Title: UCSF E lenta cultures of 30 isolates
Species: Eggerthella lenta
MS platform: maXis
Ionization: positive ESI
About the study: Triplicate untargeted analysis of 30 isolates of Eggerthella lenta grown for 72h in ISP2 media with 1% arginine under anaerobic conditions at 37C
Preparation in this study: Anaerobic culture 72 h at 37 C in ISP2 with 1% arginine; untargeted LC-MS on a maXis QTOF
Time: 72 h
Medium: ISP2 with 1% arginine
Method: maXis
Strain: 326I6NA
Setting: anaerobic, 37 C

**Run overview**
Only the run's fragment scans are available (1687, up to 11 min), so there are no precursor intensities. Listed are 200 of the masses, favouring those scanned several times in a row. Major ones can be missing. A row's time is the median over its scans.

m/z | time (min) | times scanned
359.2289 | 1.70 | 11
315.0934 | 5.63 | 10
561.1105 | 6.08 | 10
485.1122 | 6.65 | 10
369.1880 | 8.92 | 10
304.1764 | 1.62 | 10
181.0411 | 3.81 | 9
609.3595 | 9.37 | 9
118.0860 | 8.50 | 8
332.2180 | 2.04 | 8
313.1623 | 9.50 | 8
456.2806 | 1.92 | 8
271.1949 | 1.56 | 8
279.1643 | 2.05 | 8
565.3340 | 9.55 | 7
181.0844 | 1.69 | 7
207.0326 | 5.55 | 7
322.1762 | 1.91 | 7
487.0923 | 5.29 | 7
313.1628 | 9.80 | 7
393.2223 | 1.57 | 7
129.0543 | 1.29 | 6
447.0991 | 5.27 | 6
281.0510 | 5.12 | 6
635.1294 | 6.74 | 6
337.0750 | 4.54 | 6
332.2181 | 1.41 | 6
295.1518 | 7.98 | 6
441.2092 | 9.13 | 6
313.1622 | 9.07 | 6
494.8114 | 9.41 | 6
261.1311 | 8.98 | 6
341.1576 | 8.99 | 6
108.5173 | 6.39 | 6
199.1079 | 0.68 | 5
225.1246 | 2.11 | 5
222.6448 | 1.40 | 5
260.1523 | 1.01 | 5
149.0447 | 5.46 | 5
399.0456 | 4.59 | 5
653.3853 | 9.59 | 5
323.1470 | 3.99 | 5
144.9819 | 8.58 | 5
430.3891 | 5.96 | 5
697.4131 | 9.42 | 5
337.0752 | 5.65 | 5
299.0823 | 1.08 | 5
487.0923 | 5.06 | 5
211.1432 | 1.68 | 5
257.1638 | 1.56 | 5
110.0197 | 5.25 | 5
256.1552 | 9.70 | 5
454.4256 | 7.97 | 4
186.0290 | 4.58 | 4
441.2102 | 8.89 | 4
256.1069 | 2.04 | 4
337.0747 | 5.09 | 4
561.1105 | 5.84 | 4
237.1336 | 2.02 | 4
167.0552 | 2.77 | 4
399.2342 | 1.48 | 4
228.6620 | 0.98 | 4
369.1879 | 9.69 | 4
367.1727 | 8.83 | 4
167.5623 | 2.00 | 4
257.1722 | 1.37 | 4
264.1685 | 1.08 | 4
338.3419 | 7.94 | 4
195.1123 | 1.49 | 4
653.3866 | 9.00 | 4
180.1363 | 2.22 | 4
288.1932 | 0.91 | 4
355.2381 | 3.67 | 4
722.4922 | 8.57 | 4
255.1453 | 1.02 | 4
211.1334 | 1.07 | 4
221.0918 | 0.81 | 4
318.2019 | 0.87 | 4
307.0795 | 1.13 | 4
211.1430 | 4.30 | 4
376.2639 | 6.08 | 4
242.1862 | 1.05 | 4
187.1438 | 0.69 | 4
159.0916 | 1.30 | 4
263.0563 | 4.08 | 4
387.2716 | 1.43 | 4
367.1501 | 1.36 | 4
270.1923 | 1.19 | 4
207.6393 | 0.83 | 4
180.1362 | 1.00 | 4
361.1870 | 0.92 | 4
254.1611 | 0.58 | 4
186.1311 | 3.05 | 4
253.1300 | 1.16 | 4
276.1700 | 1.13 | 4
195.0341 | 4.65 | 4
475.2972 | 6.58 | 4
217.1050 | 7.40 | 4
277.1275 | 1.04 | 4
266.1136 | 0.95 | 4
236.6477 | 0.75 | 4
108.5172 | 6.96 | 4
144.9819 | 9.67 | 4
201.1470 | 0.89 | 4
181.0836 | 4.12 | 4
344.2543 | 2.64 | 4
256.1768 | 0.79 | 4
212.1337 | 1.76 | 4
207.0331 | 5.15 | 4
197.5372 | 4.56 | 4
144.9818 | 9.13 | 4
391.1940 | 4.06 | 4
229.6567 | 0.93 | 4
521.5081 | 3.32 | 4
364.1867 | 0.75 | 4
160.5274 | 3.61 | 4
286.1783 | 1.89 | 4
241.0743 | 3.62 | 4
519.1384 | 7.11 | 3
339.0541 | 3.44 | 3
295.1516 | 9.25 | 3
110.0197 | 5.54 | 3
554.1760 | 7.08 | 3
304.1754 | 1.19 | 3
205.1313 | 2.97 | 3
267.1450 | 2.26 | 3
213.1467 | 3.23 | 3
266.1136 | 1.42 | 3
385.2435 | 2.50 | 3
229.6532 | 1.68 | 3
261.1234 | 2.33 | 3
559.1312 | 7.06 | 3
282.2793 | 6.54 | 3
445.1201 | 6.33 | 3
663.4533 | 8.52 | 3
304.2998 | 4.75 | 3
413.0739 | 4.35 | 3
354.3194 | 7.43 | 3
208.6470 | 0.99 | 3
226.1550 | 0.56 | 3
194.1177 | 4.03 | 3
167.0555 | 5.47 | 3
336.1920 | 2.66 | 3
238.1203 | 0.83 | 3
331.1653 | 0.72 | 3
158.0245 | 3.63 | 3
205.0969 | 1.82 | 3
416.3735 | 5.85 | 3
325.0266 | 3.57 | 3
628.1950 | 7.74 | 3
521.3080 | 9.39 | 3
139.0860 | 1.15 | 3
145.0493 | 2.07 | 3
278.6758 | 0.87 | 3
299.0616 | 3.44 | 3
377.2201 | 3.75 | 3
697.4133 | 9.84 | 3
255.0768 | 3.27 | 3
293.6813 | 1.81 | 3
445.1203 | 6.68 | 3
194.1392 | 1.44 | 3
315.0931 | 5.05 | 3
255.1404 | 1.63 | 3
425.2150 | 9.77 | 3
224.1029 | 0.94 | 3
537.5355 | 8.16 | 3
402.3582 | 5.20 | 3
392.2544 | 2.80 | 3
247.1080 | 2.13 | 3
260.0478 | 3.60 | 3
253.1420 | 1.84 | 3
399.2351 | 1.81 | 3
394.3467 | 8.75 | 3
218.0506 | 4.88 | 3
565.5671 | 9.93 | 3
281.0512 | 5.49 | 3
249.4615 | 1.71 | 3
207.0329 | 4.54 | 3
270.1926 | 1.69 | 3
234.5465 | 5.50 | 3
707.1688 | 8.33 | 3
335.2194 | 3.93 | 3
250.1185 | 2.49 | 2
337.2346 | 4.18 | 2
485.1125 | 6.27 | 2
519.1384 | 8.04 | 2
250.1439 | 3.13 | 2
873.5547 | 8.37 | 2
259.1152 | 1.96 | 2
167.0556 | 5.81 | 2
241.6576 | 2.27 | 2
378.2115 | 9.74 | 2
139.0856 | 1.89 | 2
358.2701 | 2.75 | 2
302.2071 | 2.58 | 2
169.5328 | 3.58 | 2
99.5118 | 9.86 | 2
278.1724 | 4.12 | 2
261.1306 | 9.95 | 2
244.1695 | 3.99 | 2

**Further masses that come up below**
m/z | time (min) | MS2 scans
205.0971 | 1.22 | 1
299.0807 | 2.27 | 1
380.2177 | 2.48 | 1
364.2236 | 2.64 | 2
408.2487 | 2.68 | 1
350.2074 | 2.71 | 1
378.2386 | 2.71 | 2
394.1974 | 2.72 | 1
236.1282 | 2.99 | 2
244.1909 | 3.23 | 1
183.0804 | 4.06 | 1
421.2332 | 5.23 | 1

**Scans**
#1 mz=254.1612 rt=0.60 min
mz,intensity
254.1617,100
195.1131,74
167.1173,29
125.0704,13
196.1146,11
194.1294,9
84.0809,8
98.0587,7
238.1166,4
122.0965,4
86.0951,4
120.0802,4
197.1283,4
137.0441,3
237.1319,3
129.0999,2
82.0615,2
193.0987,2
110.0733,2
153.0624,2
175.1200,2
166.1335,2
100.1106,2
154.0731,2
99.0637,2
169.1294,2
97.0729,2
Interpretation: [M+H]+ of C11H19N5O2; a weak lead is Verpacamide A, NC(N)=NCCCC1NC(=O)C2CCCN2C1=O or something close to it. Estimated probability 0.64. Class: Carboxylic acids and derivatives.
Peaks: m/z 254.1617 precursor; m/z 197.1283 C10H17N2O2+ loss of CH3N3; m/z 195.1131 C10H15N2O2+ loss of CH5N3; m/z 194.1294 C10H16N3O+ loss of CH4N2O; m/z 167.1173 C9H15N2O+ loss of C2H5N3O; m/z 125.0704 C6H9N2O+; m/z 122.0965 C8H12N+; m/z 120.0802 C8H10N+; m/z 84.0809 C5H10N+

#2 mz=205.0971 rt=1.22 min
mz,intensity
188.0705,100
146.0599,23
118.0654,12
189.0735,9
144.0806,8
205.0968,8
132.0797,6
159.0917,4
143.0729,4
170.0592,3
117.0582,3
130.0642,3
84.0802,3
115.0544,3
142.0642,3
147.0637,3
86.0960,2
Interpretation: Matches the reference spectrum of Tryptophan. Formula C11H12N2O2, ion [M+H]+, structure NC(Cc1c[nH]c2ccccc12)C(=O)O. The isomer O=C(O)CNCc1c[nH]c2ccccc12 fits about as well. (Organoheterocyclic compounds > Indoles and derivatives).
Peaks: m/z 205.0968 precursor; m/z 188.0705 C11H10NO2+ loss of NH3; m/z 159.0917 C10H11N2+ loss of CH2O2; m/z 146.0599 C9H8NO+ loss of C2H5NO; m/z 144.0806 C10H10N+ loss of CH3NO2; m/z 118.0654 C8H8N+ loss of C3H5NO2; m/z 115.0544 C9H7+ loss of C2H6N2O2

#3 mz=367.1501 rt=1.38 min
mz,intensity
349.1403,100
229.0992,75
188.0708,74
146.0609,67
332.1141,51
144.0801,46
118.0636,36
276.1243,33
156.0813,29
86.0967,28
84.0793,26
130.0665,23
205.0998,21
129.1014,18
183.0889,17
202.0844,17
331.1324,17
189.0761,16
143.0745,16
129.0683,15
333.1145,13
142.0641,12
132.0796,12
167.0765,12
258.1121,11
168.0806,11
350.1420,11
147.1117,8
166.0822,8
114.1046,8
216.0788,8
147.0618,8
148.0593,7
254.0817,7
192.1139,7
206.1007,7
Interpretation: Likely 1-beta-D-Glucopyranosyl-L-tryptophan, NC(Cc1cn(C2OC(CO)C(O)C(O)C2O)c2ccccc12)C(=O)O or a close isomer (C17H22N2O7, [M+H]+). Estimated probability 0.73.
Chance of each structure for C17H22N2O7 [M+H]+: 1-beta-D-Glucopyranosyl-L-tryptophan, NC(Cc1cn(C2OC(CO)C(O)C(O)C2O)c2ccccc12)C(=O)O 10%; Tryptophan 2-C-mannoside, NC(Cc1c(C2OC(CO)C(O)C(O)C2O)[nH]c2ccccc12)C(=O)O 10%; other 80%
Peaks: m/z 349.1403 C17H21N2O6+ loss of H2O; m/z 332.1141 C17H18NO6+ loss of H2O + NH3; m/z 276.1243 C15H18NO4+ loss of C2H5NO3; m/z 258.1121 C15H16NO3+; m/z 254.0817 C15H12NO3+; m/z 188.0708 C11H10NO2+; m/z 183.0889 C9H13NO3+•; m/z 168.0806 C12H10N+; m/z 156.0813 C11H10N+; m/z 146.0609 C9H8NO+; m/z 144.0801 C10H10N+; m/z 86.0967 C5H12N+

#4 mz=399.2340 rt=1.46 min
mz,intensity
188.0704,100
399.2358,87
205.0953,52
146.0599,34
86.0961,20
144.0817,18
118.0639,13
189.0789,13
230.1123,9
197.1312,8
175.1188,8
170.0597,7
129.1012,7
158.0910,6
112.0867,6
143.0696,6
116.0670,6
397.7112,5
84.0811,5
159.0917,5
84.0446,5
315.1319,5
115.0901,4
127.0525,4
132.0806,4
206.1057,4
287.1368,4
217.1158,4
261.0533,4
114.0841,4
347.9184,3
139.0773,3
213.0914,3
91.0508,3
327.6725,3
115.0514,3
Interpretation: [M+H]+ of C17H30N6O5; a weak lead is Pyroglutamylisoleucylarginine, CCC(C)C(NC(=O)C1CCC(=O)N1)C(=O)NC(CCCN=C(N)N)C(=O)O or something close to it. Estimated probability 0.65.
Peaks: m/z 399.2358 precursor; m/z 189.0789 C11H11NO2+•; m/z 188.0704 C11H10NO2+; m/z 175.1188 C6H15N4O2+; m/z 170.0597 C11H8NO+; m/z 159.0917 C10H11N2+; m/z 146.0599 C9H8NO+; m/z 144.0817 C10H10N+; m/z 132.0806 C9H10N+; m/z 112.0867 C5H10N3+; m/z 86.0961 C5H12N+; m/z 84.0811 C5H10N+; m/z 84.0446 C4H6NO+

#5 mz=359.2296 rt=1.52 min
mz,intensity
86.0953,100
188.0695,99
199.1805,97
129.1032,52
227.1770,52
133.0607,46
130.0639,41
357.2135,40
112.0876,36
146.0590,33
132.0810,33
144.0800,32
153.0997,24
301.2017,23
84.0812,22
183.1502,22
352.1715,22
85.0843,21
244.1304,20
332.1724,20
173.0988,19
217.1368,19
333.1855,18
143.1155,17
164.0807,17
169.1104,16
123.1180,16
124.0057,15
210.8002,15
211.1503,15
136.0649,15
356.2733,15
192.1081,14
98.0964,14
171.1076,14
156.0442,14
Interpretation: Likely formula C16H30N4O5 ([M+H]+, ion C16H31N4O5+). Estimated probability 0.93. Class: Polypeptides. This scan alone may not settle the call.
Chance of each structure for C16H30N4O5 [M+H]+: Ile-Leu-Asn, CCC(C)C(N)C(=O)NC(CC(C)C)C(=O)NC(CC(N)=O)C(=O)O 5%; Leu-Ile-Asn, CCC(C)C(NC(=O)C(N)CC(C)C)C(=O)NC(CC(N)=O)C(=O)O 4%; Leu-Leu-Asn, CC(C)CC(N)C(=O)NC(CC(C)C)C(=O)NC(CC(N)=O)C(=O)O 4%; Ile-Ile-Asn, CCC(C)C(N)C(=O)NC(C(=O)NC(CC(N)=O)C(=O)O)C(C)CC 3%; other 84%
Peaks: m/z 244.1304 C10H18N3O4+; m/z 227.1770 C12H23N2O2+; m/z 199.1805 C11H23N2O+; m/z 188.0695 C9H8N4O+•; m/z 183.1502 C10H19N2O+; m/z 156.0442 C10H6NO+; m/z 146.0590 C7H6N4+•; m/z 133.0607 C4H9N2O3+; m/z 132.0810 C9H10N+; m/z 129.1032 C6H13N2O+; m/z 123.1180 C9H15+; m/z 112.0876 C5H10N3+; m/z 98.0964 C6H12N+; m/z 84.0812 C5H10N+

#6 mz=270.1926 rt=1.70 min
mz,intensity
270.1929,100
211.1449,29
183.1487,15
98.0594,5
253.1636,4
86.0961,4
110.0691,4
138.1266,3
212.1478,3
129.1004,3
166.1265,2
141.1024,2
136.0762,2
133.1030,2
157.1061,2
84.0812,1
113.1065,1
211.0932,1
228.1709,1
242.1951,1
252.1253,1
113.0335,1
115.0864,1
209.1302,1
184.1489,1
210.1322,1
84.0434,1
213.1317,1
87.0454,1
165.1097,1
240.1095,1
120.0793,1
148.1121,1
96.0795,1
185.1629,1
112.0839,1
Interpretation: [M+H]+ of C12H23N5O2; a weak lead is cyclo(L-Leu-Arg), CC(C)CC1NC(=O)C(CCCNC(=N)N)NC1=O or something close to it. Estimated probability 0.58. Class: Carboxylic acids and derivatives.
Peaks: m/z 270.1929 precursor; m/z 211.1449 C11H19N2O2+ loss of CH5N3; m/z 183.1487 C10H19N2O+ loss of C2H5N3O; m/z 141.1024 C7H13N2O+; m/z 136.0762 C8H10NO+; m/z 113.1065 C6H13N2+; m/z 98.0594 C5H8NO+; m/z 86.0961 C5H12N+; m/z 84.0812 C5H10N+

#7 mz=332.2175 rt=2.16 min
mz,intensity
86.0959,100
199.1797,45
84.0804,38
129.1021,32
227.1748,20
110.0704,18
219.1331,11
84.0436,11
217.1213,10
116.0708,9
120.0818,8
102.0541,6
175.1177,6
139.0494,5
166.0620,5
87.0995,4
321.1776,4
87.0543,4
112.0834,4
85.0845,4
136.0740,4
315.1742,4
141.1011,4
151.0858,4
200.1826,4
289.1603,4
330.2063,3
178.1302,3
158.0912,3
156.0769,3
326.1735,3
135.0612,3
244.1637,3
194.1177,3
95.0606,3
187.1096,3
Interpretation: Likely formula C15H29N3O5 ([M+H]+, ion C15H30N3O5+). Estimated probability 0.97.
Peaks: m/z 227.1748 C12H23N2O2+; m/z 219.1331 C9H19N2O4+; m/z 217.1213 C12H15N3O+•; m/z 199.1797 C11H23N2O+; m/z 166.0620 C7H8N3O2+; m/z 129.1021 C6H13N2O+; m/z 120.0818 C8H10N+; m/z 116.0708 C5H10NO2+; m/z 86.0959 C5H12N+; m/z 84.0804 C5H10N+; m/z 84.0436 C4H6NO+

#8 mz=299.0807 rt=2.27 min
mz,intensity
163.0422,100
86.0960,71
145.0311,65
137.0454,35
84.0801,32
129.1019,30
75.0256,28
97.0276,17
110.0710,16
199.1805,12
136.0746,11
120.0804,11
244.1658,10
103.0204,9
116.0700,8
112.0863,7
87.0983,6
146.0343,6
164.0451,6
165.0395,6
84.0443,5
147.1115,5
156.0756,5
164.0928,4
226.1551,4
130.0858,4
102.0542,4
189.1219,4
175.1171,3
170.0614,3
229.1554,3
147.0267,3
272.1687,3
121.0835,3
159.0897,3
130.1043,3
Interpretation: Likely 5'-Methylthioinosine, CSCC1OC(n2cnc3c(=O)[nH]cnc32)C(O)C1O (C11H14N4O4S, [M+H]+). Estimated probability 0.75.
Chance of each structure for C11H14N4O4S [M+H]+: 5'-Methylthioinosine, CSCC1OC(n2cnc3c(=O)[nH]cnc32)C(O)C1O 75%; other 25%
Peaks: m/z 163.0422 C6H11O3S+ (*C1OC(CSC)C(O)C1O); m/z 145.0311 C6H9O2S+; m/z 137.0454 C5H5N4O+ (*n1cnc2c(=O)[nH]cnc21); m/z 136.0746 C6H8N4+•; m/z 120.0804 C8H10N+; m/z 116.0700 C5H10NO2+; m/z 112.0863 C5H10N3+; m/z 110.0710 C5H8N3+; m/z 86.0960 C5H12N+; m/z 84.0801 C5H10N+; m/z 84.0443 C4H6NO+; m/z 75.0256 C3H7S+

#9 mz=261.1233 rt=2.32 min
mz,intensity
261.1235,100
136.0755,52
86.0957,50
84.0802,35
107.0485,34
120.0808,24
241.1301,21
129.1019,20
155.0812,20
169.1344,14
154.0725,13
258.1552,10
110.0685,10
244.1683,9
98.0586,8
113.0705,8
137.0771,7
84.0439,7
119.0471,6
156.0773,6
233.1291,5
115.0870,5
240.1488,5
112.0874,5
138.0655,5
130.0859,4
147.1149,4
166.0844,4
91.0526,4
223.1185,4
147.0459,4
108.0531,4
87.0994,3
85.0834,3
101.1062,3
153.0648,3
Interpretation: [M+H]+ of C14H16N2O3; a weak lead is cyclo(tyrosyl-prolyl), O=C1NC(Cc2ccc(O)cc2)C(=O)N2CCCC12 or something close to it. Estimated probability 0.67. Class: Carboxylic acids and derivatives.
Peaks: m/z 261.1235 precursor; m/z 233.1291 C13H17N2O2+ loss of CO; m/z 155.0812 C7H11N2O2+; m/z 136.0755 C8H10NO+; m/z 130.0859 C6H12NO2+; m/z 129.1019 C6H13N2O+; m/z 120.0808 C8H10N+; m/z 115.0870 C5H11N2O+; m/z 113.0705 C5H9N2O+; m/z 107.0485 C7H7O+; m/z 86.0957 C5H12N+; m/z 84.0802 C5H10N+; m/z 84.0439 C4H6NO+

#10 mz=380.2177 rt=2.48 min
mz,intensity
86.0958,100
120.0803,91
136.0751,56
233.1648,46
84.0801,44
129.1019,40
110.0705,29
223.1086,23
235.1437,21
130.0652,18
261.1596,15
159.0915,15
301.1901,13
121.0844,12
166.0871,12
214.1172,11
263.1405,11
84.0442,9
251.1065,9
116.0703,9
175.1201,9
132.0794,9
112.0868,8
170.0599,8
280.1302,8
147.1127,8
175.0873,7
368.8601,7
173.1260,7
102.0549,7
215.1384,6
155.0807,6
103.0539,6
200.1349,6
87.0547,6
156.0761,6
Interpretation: [M+H]+ of C19H29N3O5; a weak lead is Leu-Phe-Thr, CC(C)CC(N)C(=O)NC(Cc1ccccc1)C(=O)NC(C(=O)O)C(C)O or something close to it. Estimated probability 0.52.
Chance of each structure for C19H29N3O5 [M+H]+: Leu-Phe-Thr, CC(C)CC(N)C(=O)NC(Cc1ccccc1)C(=O)NC(C(=O)O)C(C)O 10%; other 90%
Peaks: m/z 301.1901 C18H25N2O2+ loss of CH5NO3; m/z 280.1302 C13H18N3O4+; m/z 263.1405 C14H19N2O3+; m/z 261.1596 C15H21N2O2+; m/z 251.1065 C17H15O2+; m/z 235.1437 C13H19N2O2+; m/z 233.1648 C14H21N2O+; m/z 223.1086 C11H15N2O3+; m/z 215.1384 C10H19N2O3+; m/z 175.0873 C10H11N2O+; m/z 170.0599 C11H8NO+; m/z 166.0871 C9H12NO2+; m/z 159.0915 C10H11N2+; m/z 156.0761 C6H10N3O2+; m/z 147.1127 C6H15N2O2+; m/z 136.0751 C8H10NO+; m/z 130.0652 C9H8N+; m/z 129.1019 C6H13N2O+; m/z 120.0803 C8H10N+; m/z 116.0703 C5H10NO2+; m/z 112.0868 C5H10N3+; m/z 110.0705 C5H8N3+; m/z 103.0539 C8H7+; m/z 102.0549 C4H8NO2+; m/z 87.0547 C3H7N2O+; m/z 86.0958 C5H12N+; m/z 84.0801 C5H10N+; m/z 84.0442 C4H6NO+

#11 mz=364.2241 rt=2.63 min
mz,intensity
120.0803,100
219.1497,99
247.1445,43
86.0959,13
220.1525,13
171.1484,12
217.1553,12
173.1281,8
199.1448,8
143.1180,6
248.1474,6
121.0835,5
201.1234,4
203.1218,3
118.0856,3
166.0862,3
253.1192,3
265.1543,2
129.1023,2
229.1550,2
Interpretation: [M+H]+ of C19H29N3O4; a weak lead is Val-Phe-Val, CC(C)C(N)C(=O)NC(Cc1ccccc1)C(=O)NC(C(=O)O)C(C)C or something close to it. Estimated probability 0.52. Class: Polypeptides.
Peaks: m/z 247.1445 C14H19N2O2+; m/z 219.1497 C13H19N2O+; m/z 217.1553 C10H21N2O3+; m/z 199.1448 C10H19N2O2+; m/z 173.1281 C8H17N2O2+; m/z 143.1180 C7H15N2O+; m/z 120.0803 C8H10N+; m/z 86.0959 C5H12N+

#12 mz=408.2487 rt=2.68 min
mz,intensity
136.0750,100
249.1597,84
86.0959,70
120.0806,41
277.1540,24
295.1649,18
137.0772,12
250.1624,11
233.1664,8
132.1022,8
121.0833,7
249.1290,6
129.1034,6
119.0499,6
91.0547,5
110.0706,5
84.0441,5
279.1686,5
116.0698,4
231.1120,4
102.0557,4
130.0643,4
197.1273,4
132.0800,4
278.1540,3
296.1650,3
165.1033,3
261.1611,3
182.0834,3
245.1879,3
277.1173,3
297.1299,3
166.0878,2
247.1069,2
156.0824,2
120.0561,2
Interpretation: [M+H]+ of C21H33N3O5; a weak lead is Tyr-Leu-Ile, CCC(C)C(NC(=O)C(CC(C)C)NC(=O)C(N)Cc1ccc(O)cc1)C(=O)O or something close to it. Estimated probability 0.52.
Peaks: m/z 295.1649 C15H23N2O4+; m/z 277.1540 C15H21N2O3+; m/z 249.1597 C14H21N2O2+; m/z 249.1290 C18H17O+; m/z 233.1664 C14H21N2O+; m/z 136.0750 C8H10NO+; m/z 132.1022 C6H14NO2+; m/z 129.1034 C6H13N2O+; m/z 120.0806 C8H10N+; m/z 119.0499 C8H7O+; m/z 116.0698 C5H10NO2+; m/z 110.0706 C5H8N3+; m/z 91.0547 C7H7+; m/z 86.0959 C5H12N+; m/z 84.0441 C4H6NO+

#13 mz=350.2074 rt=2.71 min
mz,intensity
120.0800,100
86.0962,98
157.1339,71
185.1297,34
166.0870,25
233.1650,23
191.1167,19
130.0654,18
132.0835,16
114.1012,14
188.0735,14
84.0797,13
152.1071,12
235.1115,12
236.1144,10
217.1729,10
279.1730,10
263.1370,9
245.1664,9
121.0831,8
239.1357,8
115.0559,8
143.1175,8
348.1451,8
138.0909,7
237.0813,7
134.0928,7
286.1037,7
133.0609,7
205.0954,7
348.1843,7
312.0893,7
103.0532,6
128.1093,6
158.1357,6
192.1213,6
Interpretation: [M+H]+ of C18H27N3O4; a weak lead is Ala-Leu-Phe, CC(C)CC(NC(=O)C(C)N)C(=O)NC(Cc1ccccc1)C(=O)O or something close to it. Estimated probability 0.52. Class: Polypeptides.
Chance of each structure for C18H27N3O4 [M+H]+: Ala-Leu-Phe, CC(C)CC(NC(=O)C(C)N)C(=O)NC(Cc1ccccc1)C(=O)O 40%; Ala-Ile-Phe, CCC(C)C(NC(=O)C(C)N)C(=O)NC(Cc1ccccc1)C(=O)O 4%; Ala-Phe-Leu, CC(C)CC(NC(=O)C(Cc1ccccc1)NC(=O)C(C)N)C(=O)O 3%; other 53%
Peaks: m/z 245.1664 C15H21N2O+; m/z 235.1115 C17H15O+; m/z 233.1650 C14H21N2O+; m/z 185.1297 C9H17N2O2+; m/z 166.0870 C9H12NO2+; m/z 157.1339 C8H17N2O+; m/z 152.1071 C9H14NO+; m/z 143.1175 C7H15N2O+; m/z 138.0909 C8H12NO+; m/z 134.0928 C4H12N3O2+; m/z 133.0609 C4H9N2O3+; m/z 130.0654 C9H8N+; m/z 120.0800 C8H10N+; m/z 86.0962 C5H12N+

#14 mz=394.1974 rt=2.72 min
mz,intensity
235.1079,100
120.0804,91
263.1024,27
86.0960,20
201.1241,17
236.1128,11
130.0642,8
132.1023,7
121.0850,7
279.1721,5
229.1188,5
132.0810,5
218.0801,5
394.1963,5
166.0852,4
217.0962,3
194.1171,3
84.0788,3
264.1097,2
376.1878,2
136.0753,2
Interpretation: [M+H]+ of C19H27N3O6; a weak lead is Leu-Phe-Asp, CC(C)CC(N)C(=O)NC(Cc1ccccc1)C(=O)NC(CC(=O)O)C(=O)O or something close to it. Estimated probability 0.51.
Peaks: m/z 394.1963 precursor; m/z 279.1721 C15H23N2O3+; m/z 263.1024 C13H15N2O4+; m/z 235.1079 C12H15N2O3+; m/z 229.1188 C10H17N2O4+; m/z 201.1241 C9H17N2O3+; m/z 132.1023 C6H14NO2+; m/z 132.0810 C9H10N+; m/z 120.0804 C8H10N+; m/z 86.0960 C5H12N+

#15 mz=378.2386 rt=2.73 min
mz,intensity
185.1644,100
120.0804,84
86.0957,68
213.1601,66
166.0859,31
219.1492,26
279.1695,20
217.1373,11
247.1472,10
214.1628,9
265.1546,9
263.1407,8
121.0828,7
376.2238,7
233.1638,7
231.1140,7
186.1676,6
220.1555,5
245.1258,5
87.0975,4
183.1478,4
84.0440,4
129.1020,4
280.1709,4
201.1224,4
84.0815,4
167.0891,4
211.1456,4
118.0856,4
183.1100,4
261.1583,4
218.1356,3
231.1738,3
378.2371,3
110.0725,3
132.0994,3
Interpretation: [M+H]+ of C20H31N3O4; a weak lead is Val-Leu-Phe, CC(C)CC(NC(=O)C(N)C(C)C)C(=O)NC(Cc1ccccc1)C(=O)O or something close to it. Estimated probability 0.51.
Peaks: m/z 378.2371 precursor; m/z 279.1695 C15H23N2O3+ loss of C5H9NO; m/z 265.1546 C14H21N2O3+; m/z 263.1407 C14H19N2O3+; m/z 247.1472 C19H19+; m/z 233.1638 C14H21N2O+; m/z 231.1140 C13H15N2O2+; m/z 219.1492 C13H19N2O+; m/z 213.1601 C11H21N2O2+; m/z 185.1644 C10H21N2O+; m/z 166.0859 C9H12NO2+; m/z 129.1020 C6H13N2O+; m/z 120.0804 C8H10N+; m/z 86.0957 C5H12N+; m/z 84.0440 C4H6NO+

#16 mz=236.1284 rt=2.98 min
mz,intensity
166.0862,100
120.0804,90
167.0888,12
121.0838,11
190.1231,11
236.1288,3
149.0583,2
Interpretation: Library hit: Phe-C4:0; C13H17NO3; [M+H]+; CCCC(=O)NC(Cc1ccccc1)C(=O)O.
Peaks: m/z 236.1288 precursor; m/z 190.1231 C12H16NO+ loss of CH2O2; m/z 166.0862 C9H12NO2+ (*NC(Cc1ccccc1)C(=O)O); m/z 120.0804 C8H10N+ phenylalanine immonium

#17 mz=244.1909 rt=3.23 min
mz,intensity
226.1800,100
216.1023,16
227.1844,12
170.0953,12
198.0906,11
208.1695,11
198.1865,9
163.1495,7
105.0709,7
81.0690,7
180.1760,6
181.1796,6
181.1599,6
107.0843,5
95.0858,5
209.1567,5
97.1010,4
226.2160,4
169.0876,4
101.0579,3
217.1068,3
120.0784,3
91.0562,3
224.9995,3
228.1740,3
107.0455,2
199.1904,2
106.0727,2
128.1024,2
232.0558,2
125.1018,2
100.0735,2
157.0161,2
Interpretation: [M+H]+ of C13H25NO3; a weak lead is N-Undecanoylglycine, CCCCCCCCCCC(=O)NCC(=O)O or something close to it. Estimated probability 0.52.
Peaks: m/z 226.1800 C13H24NO2+ loss of H2O; m/z 208.1695 C13H22NO+ loss of 2 H2O; m/z 198.1865 C12H24NO+ loss of CH2O2; m/z 181.1599 C12H21O+ loss of CH5NO2; m/z 180.1760 C12H22N+ loss of CH2O2 + H2O; m/z 105.0709 C8H9+; m/z 97.1010 C7H13+; m/z 95.0858 C7H11+

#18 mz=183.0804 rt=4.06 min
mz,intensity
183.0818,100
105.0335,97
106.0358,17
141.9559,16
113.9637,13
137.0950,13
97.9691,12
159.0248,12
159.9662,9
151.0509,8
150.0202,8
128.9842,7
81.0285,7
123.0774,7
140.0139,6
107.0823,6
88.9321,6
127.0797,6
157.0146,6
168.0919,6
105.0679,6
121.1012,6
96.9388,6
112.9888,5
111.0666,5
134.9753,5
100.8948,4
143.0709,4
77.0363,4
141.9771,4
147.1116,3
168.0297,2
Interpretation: [M+H]+ of C13H10O; best candidate, uncertain: Benzophenone, O=C(c1ccccc1)c1ccccc1. Estimated probability 0.61. Class: Benzene and substituted derivatives.
Chance of each structure for C13H10O [M+H]+: Benzophenone, O=C(c1ccccc1)c1ccccc1 61%; other 39%
Peaks: m/z 183.0818 precursor; m/z 105.0335 C7H5O+ loss of C6H6

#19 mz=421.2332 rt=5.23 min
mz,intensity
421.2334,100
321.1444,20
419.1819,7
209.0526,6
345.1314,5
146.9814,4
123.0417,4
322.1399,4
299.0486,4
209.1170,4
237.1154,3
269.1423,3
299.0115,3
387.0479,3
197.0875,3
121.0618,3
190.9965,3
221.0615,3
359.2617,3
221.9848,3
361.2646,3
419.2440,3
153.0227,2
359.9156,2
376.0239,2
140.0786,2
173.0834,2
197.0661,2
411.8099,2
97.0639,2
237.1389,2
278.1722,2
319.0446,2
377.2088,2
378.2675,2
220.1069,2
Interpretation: [M+Na]+ of C18H39O7P; best candidate, uncertain: Tri(butoxyethyl)phosphate, CCCCOCCOP(=O)(OCCOCCCC)OCCOCCCC.

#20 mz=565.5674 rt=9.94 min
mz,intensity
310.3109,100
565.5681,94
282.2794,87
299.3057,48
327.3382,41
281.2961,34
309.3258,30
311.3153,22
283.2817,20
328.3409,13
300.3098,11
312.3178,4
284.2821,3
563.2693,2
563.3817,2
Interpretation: Likely N-[2-(hexadecanoylamino)ethyl]octadecanamide, CCCCCCCCCCCCCCCCCC(=O)NCCNC(=O)CCCCCCCCCCCCCCC or a close isomer (C36H72N2O2, [M+H]+). Estimated probability 0.73. Class: Fatty Acyls.
Peaks: m/z 565.5681 precursor; m/z 327.3382 C20H43N2O+; m/z 310.3109 C20H40NO+; m/z 309.3258 C20H41N2+; m/z 299.3057 C18H39N2O+; m/z 282.2794 C18H36NO+; m/z 281.2961 C18H37N2+

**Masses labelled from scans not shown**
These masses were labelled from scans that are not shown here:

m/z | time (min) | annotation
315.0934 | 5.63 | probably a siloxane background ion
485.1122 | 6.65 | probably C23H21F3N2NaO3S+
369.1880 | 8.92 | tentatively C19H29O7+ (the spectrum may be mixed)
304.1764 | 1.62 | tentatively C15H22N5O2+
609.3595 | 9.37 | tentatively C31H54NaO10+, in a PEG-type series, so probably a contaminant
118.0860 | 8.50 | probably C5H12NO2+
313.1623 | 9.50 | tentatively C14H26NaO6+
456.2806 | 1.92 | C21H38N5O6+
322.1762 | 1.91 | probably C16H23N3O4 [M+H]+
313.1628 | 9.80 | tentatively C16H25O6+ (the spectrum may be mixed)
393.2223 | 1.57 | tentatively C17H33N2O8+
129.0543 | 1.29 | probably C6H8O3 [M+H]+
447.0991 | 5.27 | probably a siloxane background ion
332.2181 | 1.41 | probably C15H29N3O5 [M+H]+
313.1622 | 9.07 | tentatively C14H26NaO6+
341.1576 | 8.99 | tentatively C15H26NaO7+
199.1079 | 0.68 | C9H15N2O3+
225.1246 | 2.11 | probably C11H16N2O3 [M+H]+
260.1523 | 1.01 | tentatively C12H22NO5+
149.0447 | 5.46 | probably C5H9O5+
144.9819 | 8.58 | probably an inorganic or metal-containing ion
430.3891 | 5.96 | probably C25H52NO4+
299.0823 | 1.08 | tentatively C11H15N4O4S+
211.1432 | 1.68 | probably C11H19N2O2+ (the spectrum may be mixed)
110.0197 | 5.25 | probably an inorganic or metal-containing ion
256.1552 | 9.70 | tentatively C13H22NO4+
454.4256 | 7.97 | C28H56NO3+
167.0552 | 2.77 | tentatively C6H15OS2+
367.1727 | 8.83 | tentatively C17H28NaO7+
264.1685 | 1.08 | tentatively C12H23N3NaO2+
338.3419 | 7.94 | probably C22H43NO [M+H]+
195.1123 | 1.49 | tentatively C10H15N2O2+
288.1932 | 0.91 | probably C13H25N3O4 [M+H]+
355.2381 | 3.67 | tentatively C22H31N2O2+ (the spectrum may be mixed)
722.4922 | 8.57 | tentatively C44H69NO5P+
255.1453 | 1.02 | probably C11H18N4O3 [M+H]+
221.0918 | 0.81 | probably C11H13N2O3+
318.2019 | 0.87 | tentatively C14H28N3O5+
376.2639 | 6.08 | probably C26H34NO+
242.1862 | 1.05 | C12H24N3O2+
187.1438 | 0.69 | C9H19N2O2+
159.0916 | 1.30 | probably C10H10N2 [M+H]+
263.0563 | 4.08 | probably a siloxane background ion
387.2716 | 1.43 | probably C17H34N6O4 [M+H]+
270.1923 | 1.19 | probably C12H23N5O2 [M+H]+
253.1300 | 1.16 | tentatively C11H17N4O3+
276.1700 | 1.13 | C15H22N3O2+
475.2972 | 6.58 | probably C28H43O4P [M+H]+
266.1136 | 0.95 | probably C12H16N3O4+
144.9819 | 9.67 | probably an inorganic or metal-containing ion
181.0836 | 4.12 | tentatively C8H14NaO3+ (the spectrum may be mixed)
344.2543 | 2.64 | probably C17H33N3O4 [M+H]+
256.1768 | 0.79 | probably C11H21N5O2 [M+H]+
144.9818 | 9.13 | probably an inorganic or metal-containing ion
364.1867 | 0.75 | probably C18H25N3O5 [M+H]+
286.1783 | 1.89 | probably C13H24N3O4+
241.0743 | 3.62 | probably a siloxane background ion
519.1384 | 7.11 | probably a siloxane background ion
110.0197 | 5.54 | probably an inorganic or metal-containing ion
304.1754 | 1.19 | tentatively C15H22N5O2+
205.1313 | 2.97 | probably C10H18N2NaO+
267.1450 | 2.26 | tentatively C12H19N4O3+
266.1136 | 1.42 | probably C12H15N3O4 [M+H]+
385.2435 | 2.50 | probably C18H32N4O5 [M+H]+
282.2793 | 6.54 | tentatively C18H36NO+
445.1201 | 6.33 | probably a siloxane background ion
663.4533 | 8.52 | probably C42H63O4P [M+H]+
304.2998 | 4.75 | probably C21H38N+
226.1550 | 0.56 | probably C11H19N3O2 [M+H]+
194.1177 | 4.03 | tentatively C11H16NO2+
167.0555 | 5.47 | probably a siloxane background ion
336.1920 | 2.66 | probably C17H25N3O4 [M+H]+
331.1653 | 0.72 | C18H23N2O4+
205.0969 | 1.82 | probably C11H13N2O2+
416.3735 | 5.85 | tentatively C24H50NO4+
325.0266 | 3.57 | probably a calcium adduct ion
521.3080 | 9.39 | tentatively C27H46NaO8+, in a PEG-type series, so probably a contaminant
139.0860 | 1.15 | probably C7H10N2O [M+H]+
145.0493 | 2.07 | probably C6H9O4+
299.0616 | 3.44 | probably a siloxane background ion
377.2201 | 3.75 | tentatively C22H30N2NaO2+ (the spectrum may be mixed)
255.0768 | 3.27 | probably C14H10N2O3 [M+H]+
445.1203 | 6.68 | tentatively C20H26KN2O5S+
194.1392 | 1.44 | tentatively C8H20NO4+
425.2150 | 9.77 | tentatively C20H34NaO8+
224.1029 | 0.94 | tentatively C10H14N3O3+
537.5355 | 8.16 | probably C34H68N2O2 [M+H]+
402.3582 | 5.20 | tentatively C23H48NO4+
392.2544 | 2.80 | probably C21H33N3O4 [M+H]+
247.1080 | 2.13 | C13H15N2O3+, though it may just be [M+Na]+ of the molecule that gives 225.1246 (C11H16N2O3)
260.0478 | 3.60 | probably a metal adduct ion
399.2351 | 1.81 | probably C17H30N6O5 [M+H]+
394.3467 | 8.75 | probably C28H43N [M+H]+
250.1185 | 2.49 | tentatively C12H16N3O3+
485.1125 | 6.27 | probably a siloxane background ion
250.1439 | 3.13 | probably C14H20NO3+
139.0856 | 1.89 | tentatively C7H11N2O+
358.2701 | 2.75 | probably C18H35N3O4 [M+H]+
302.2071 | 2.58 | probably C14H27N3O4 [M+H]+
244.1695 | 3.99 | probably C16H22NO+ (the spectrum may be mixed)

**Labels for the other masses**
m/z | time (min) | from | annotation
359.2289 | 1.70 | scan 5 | probably C16H30N4O5 [M+H]+
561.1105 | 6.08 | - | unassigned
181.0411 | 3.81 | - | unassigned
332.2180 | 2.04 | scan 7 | probably C15H29N3O5 [M+H]+
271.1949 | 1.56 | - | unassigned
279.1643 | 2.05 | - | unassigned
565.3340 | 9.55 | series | probably a PEG-type polymer or detergent, one of a series with steps of C2H4O
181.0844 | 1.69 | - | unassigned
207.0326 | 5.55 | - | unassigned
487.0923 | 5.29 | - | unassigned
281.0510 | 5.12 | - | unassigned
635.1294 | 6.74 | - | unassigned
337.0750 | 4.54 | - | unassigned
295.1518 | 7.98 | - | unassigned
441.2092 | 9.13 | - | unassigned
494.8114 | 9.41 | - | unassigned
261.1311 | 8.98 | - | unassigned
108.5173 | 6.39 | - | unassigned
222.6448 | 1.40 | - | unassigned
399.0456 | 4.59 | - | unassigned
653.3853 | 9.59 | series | probably a PEG-type polymer or detergent, one of a series with steps of C2H4O
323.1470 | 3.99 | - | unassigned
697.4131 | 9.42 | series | probably a PEG-type polymer or detergent, one of a series with steps of C2H4O
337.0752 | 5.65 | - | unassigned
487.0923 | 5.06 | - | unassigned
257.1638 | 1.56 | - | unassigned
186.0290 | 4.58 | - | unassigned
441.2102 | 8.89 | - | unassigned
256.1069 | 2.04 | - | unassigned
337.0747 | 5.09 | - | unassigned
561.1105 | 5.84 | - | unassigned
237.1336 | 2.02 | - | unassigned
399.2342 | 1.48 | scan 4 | tentatively Pyroglutamylisoleucylarginine or an isomer, C17H30N6O5 [M+H]+
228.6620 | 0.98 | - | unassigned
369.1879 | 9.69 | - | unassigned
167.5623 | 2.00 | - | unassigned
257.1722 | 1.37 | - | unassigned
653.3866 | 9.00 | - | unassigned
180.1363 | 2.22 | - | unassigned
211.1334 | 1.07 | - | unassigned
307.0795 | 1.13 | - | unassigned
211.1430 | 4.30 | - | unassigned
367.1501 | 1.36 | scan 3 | likely 1-beta-D-Glucopyranosyl-L-tryptophan or an isomer, C17H22N2O7 [M+H]+
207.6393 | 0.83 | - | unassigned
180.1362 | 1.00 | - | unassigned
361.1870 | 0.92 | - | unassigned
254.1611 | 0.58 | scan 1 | tentatively Verpacamide A or an isomer, C11H19N5O2 [M+H]+
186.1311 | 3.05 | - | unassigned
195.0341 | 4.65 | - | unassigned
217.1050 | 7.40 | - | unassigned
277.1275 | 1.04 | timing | probably [M+Na]+ of the molecule that gives 255.1453 (C11H18N4O3)
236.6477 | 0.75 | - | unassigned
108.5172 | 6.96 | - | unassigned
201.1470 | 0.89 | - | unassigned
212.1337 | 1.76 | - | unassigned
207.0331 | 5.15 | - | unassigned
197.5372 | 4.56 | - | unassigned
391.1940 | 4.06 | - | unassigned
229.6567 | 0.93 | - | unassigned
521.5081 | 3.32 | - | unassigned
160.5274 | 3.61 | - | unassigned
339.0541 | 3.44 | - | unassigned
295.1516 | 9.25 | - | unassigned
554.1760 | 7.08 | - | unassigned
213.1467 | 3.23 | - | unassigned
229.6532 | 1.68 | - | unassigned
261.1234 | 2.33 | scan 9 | tentatively cyclo(tyrosyl-prolyl) or an isomer, C14H16N2O3 [M+H]+
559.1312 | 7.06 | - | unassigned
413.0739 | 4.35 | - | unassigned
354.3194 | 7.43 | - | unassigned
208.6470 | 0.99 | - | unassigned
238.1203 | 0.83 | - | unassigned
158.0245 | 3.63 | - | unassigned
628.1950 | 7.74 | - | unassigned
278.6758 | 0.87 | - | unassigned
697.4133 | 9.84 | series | probably a PEG-type polymer or detergent, one of a series with steps of C2H4O
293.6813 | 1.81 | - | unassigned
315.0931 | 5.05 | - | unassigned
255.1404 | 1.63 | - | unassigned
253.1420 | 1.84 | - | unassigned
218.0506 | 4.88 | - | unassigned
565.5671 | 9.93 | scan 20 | likely N-[2-(hexadecanoylamino)ethyl]octadecanamide or an isomer, C36H72N2O2 [M+H]+, usually a lab contaminant
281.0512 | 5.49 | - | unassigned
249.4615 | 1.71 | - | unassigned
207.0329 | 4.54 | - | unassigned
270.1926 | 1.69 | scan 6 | tentatively cyclo(L-Leu-Arg) or an isomer, C12H23N5O2 [M+H]+
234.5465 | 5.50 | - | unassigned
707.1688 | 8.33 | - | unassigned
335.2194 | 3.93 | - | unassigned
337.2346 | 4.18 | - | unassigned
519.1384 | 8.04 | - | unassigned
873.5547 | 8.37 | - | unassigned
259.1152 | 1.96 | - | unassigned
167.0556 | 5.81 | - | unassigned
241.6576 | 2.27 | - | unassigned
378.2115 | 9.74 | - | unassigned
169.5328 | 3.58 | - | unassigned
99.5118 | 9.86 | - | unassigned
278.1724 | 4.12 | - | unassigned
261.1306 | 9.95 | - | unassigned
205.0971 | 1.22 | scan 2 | putatively Tryptophan or an isomer, C11H12N2O2 [M+H]+
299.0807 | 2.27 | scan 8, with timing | likely 5'-Methylthioinosine, C11H14N4O4S [M+H]+, though it may just be [M+K]+ of the molecule that gives 261.1234 (tentatively cyclo(tyrosyl-prolyl) or an isomer)
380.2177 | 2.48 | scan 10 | tentatively Leu-Phe-Thr or an isomer, C19H29N3O5 [M+H]+
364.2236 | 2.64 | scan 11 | tentatively Val-Phe-Val or an isomer, C19H29N3O4 [M+H]+
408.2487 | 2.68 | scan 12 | tentatively Tyr-Leu-Ile or an isomer, C21H33N3O5 [M+H]+
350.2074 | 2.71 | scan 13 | tentatively Ala-Leu-Phe or an isomer, C18H27N3O4 [M+H]+
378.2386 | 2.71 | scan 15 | tentatively Val-Leu-Phe or an isomer, C20H31N3O4 [M+H]+
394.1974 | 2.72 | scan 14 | tentatively Leu-Phe-Asp or an isomer, C19H27N3O6 [M+H]+
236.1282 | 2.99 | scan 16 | putatively Phe-C4:0, C13H17NO3 [M+H]+
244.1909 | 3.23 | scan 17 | tentatively N-Undecanoylglycine or an isomer, C13H25NO3 [M+H]+
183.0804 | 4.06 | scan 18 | tentatively Benzophenone, C13H10O [M+H]+, usually a lab contaminant
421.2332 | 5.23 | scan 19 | tentatively Tri(butoxyethyl)phosphate, C18H39O7P [M+Na]+, usually a lab contaminant

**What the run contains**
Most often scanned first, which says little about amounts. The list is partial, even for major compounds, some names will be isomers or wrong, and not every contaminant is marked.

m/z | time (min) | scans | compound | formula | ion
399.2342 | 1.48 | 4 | tentatively Pyroglutamylisoleucylarginine or an isomer | C17H30N6O5 | [M+H]+
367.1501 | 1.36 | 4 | likely 1-beta-D-Glucopyranosyl-L-tryptophan or an isomer | C17H22N2O7 | [M+H]+
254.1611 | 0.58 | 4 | tentatively Verpacamide A or an isomer | C11H19N5O2 | [M+H]+
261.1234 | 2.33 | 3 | tentatively cyclo(tyrosyl-prolyl) or an isomer | C14H16N2O3 | [M+H]+
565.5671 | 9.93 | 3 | likely N-[2-(hexadecanoylamino)ethyl]octadecanamide or an isomer, usually a lab contaminant | C36H72N2O2 | [M+H]+
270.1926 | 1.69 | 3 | tentatively cyclo(L-Leu-Arg) or an isomer | C12H23N5O2 | [M+H]+
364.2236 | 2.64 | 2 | tentatively Val-Phe-Val or an isomer | C19H29N3O4 | [M+H]+
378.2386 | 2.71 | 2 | tentatively Val-Leu-Phe or an isomer | C20H31N3O4 | [M+H]+
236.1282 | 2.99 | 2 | putatively Phe-C4:0 | C13H17NO3 | [M+H]+
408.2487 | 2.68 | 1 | tentatively Tyr-Leu-Ile or an isomer | C21H33N3O5 | [M+H]+
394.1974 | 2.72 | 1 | tentatively Leu-Phe-Asp or an isomer | C19H27N3O6 | [M+H]+
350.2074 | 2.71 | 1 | tentatively Ala-Leu-Phe or an isomer | C18H27N3O4 | [M+H]+
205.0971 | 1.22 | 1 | putatively Tryptophan or an isomer | C11H12N2O2 | [M+H]+
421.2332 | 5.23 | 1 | tentatively Tri(butoxyethyl)phosphate, usually a lab contaminant | C18H39O7P | [M+Na]+
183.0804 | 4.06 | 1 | tentatively Benzophenone, usually a lab contaminant | C13H10O | [M+H]+
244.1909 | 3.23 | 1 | tentatively N-Undecanoylglycine or an isomer | C13H25NO3 | [M+H]+
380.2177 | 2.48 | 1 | tentatively Leu-Phe-Thr or an isomer | C19H29N3O5 | [M+H]+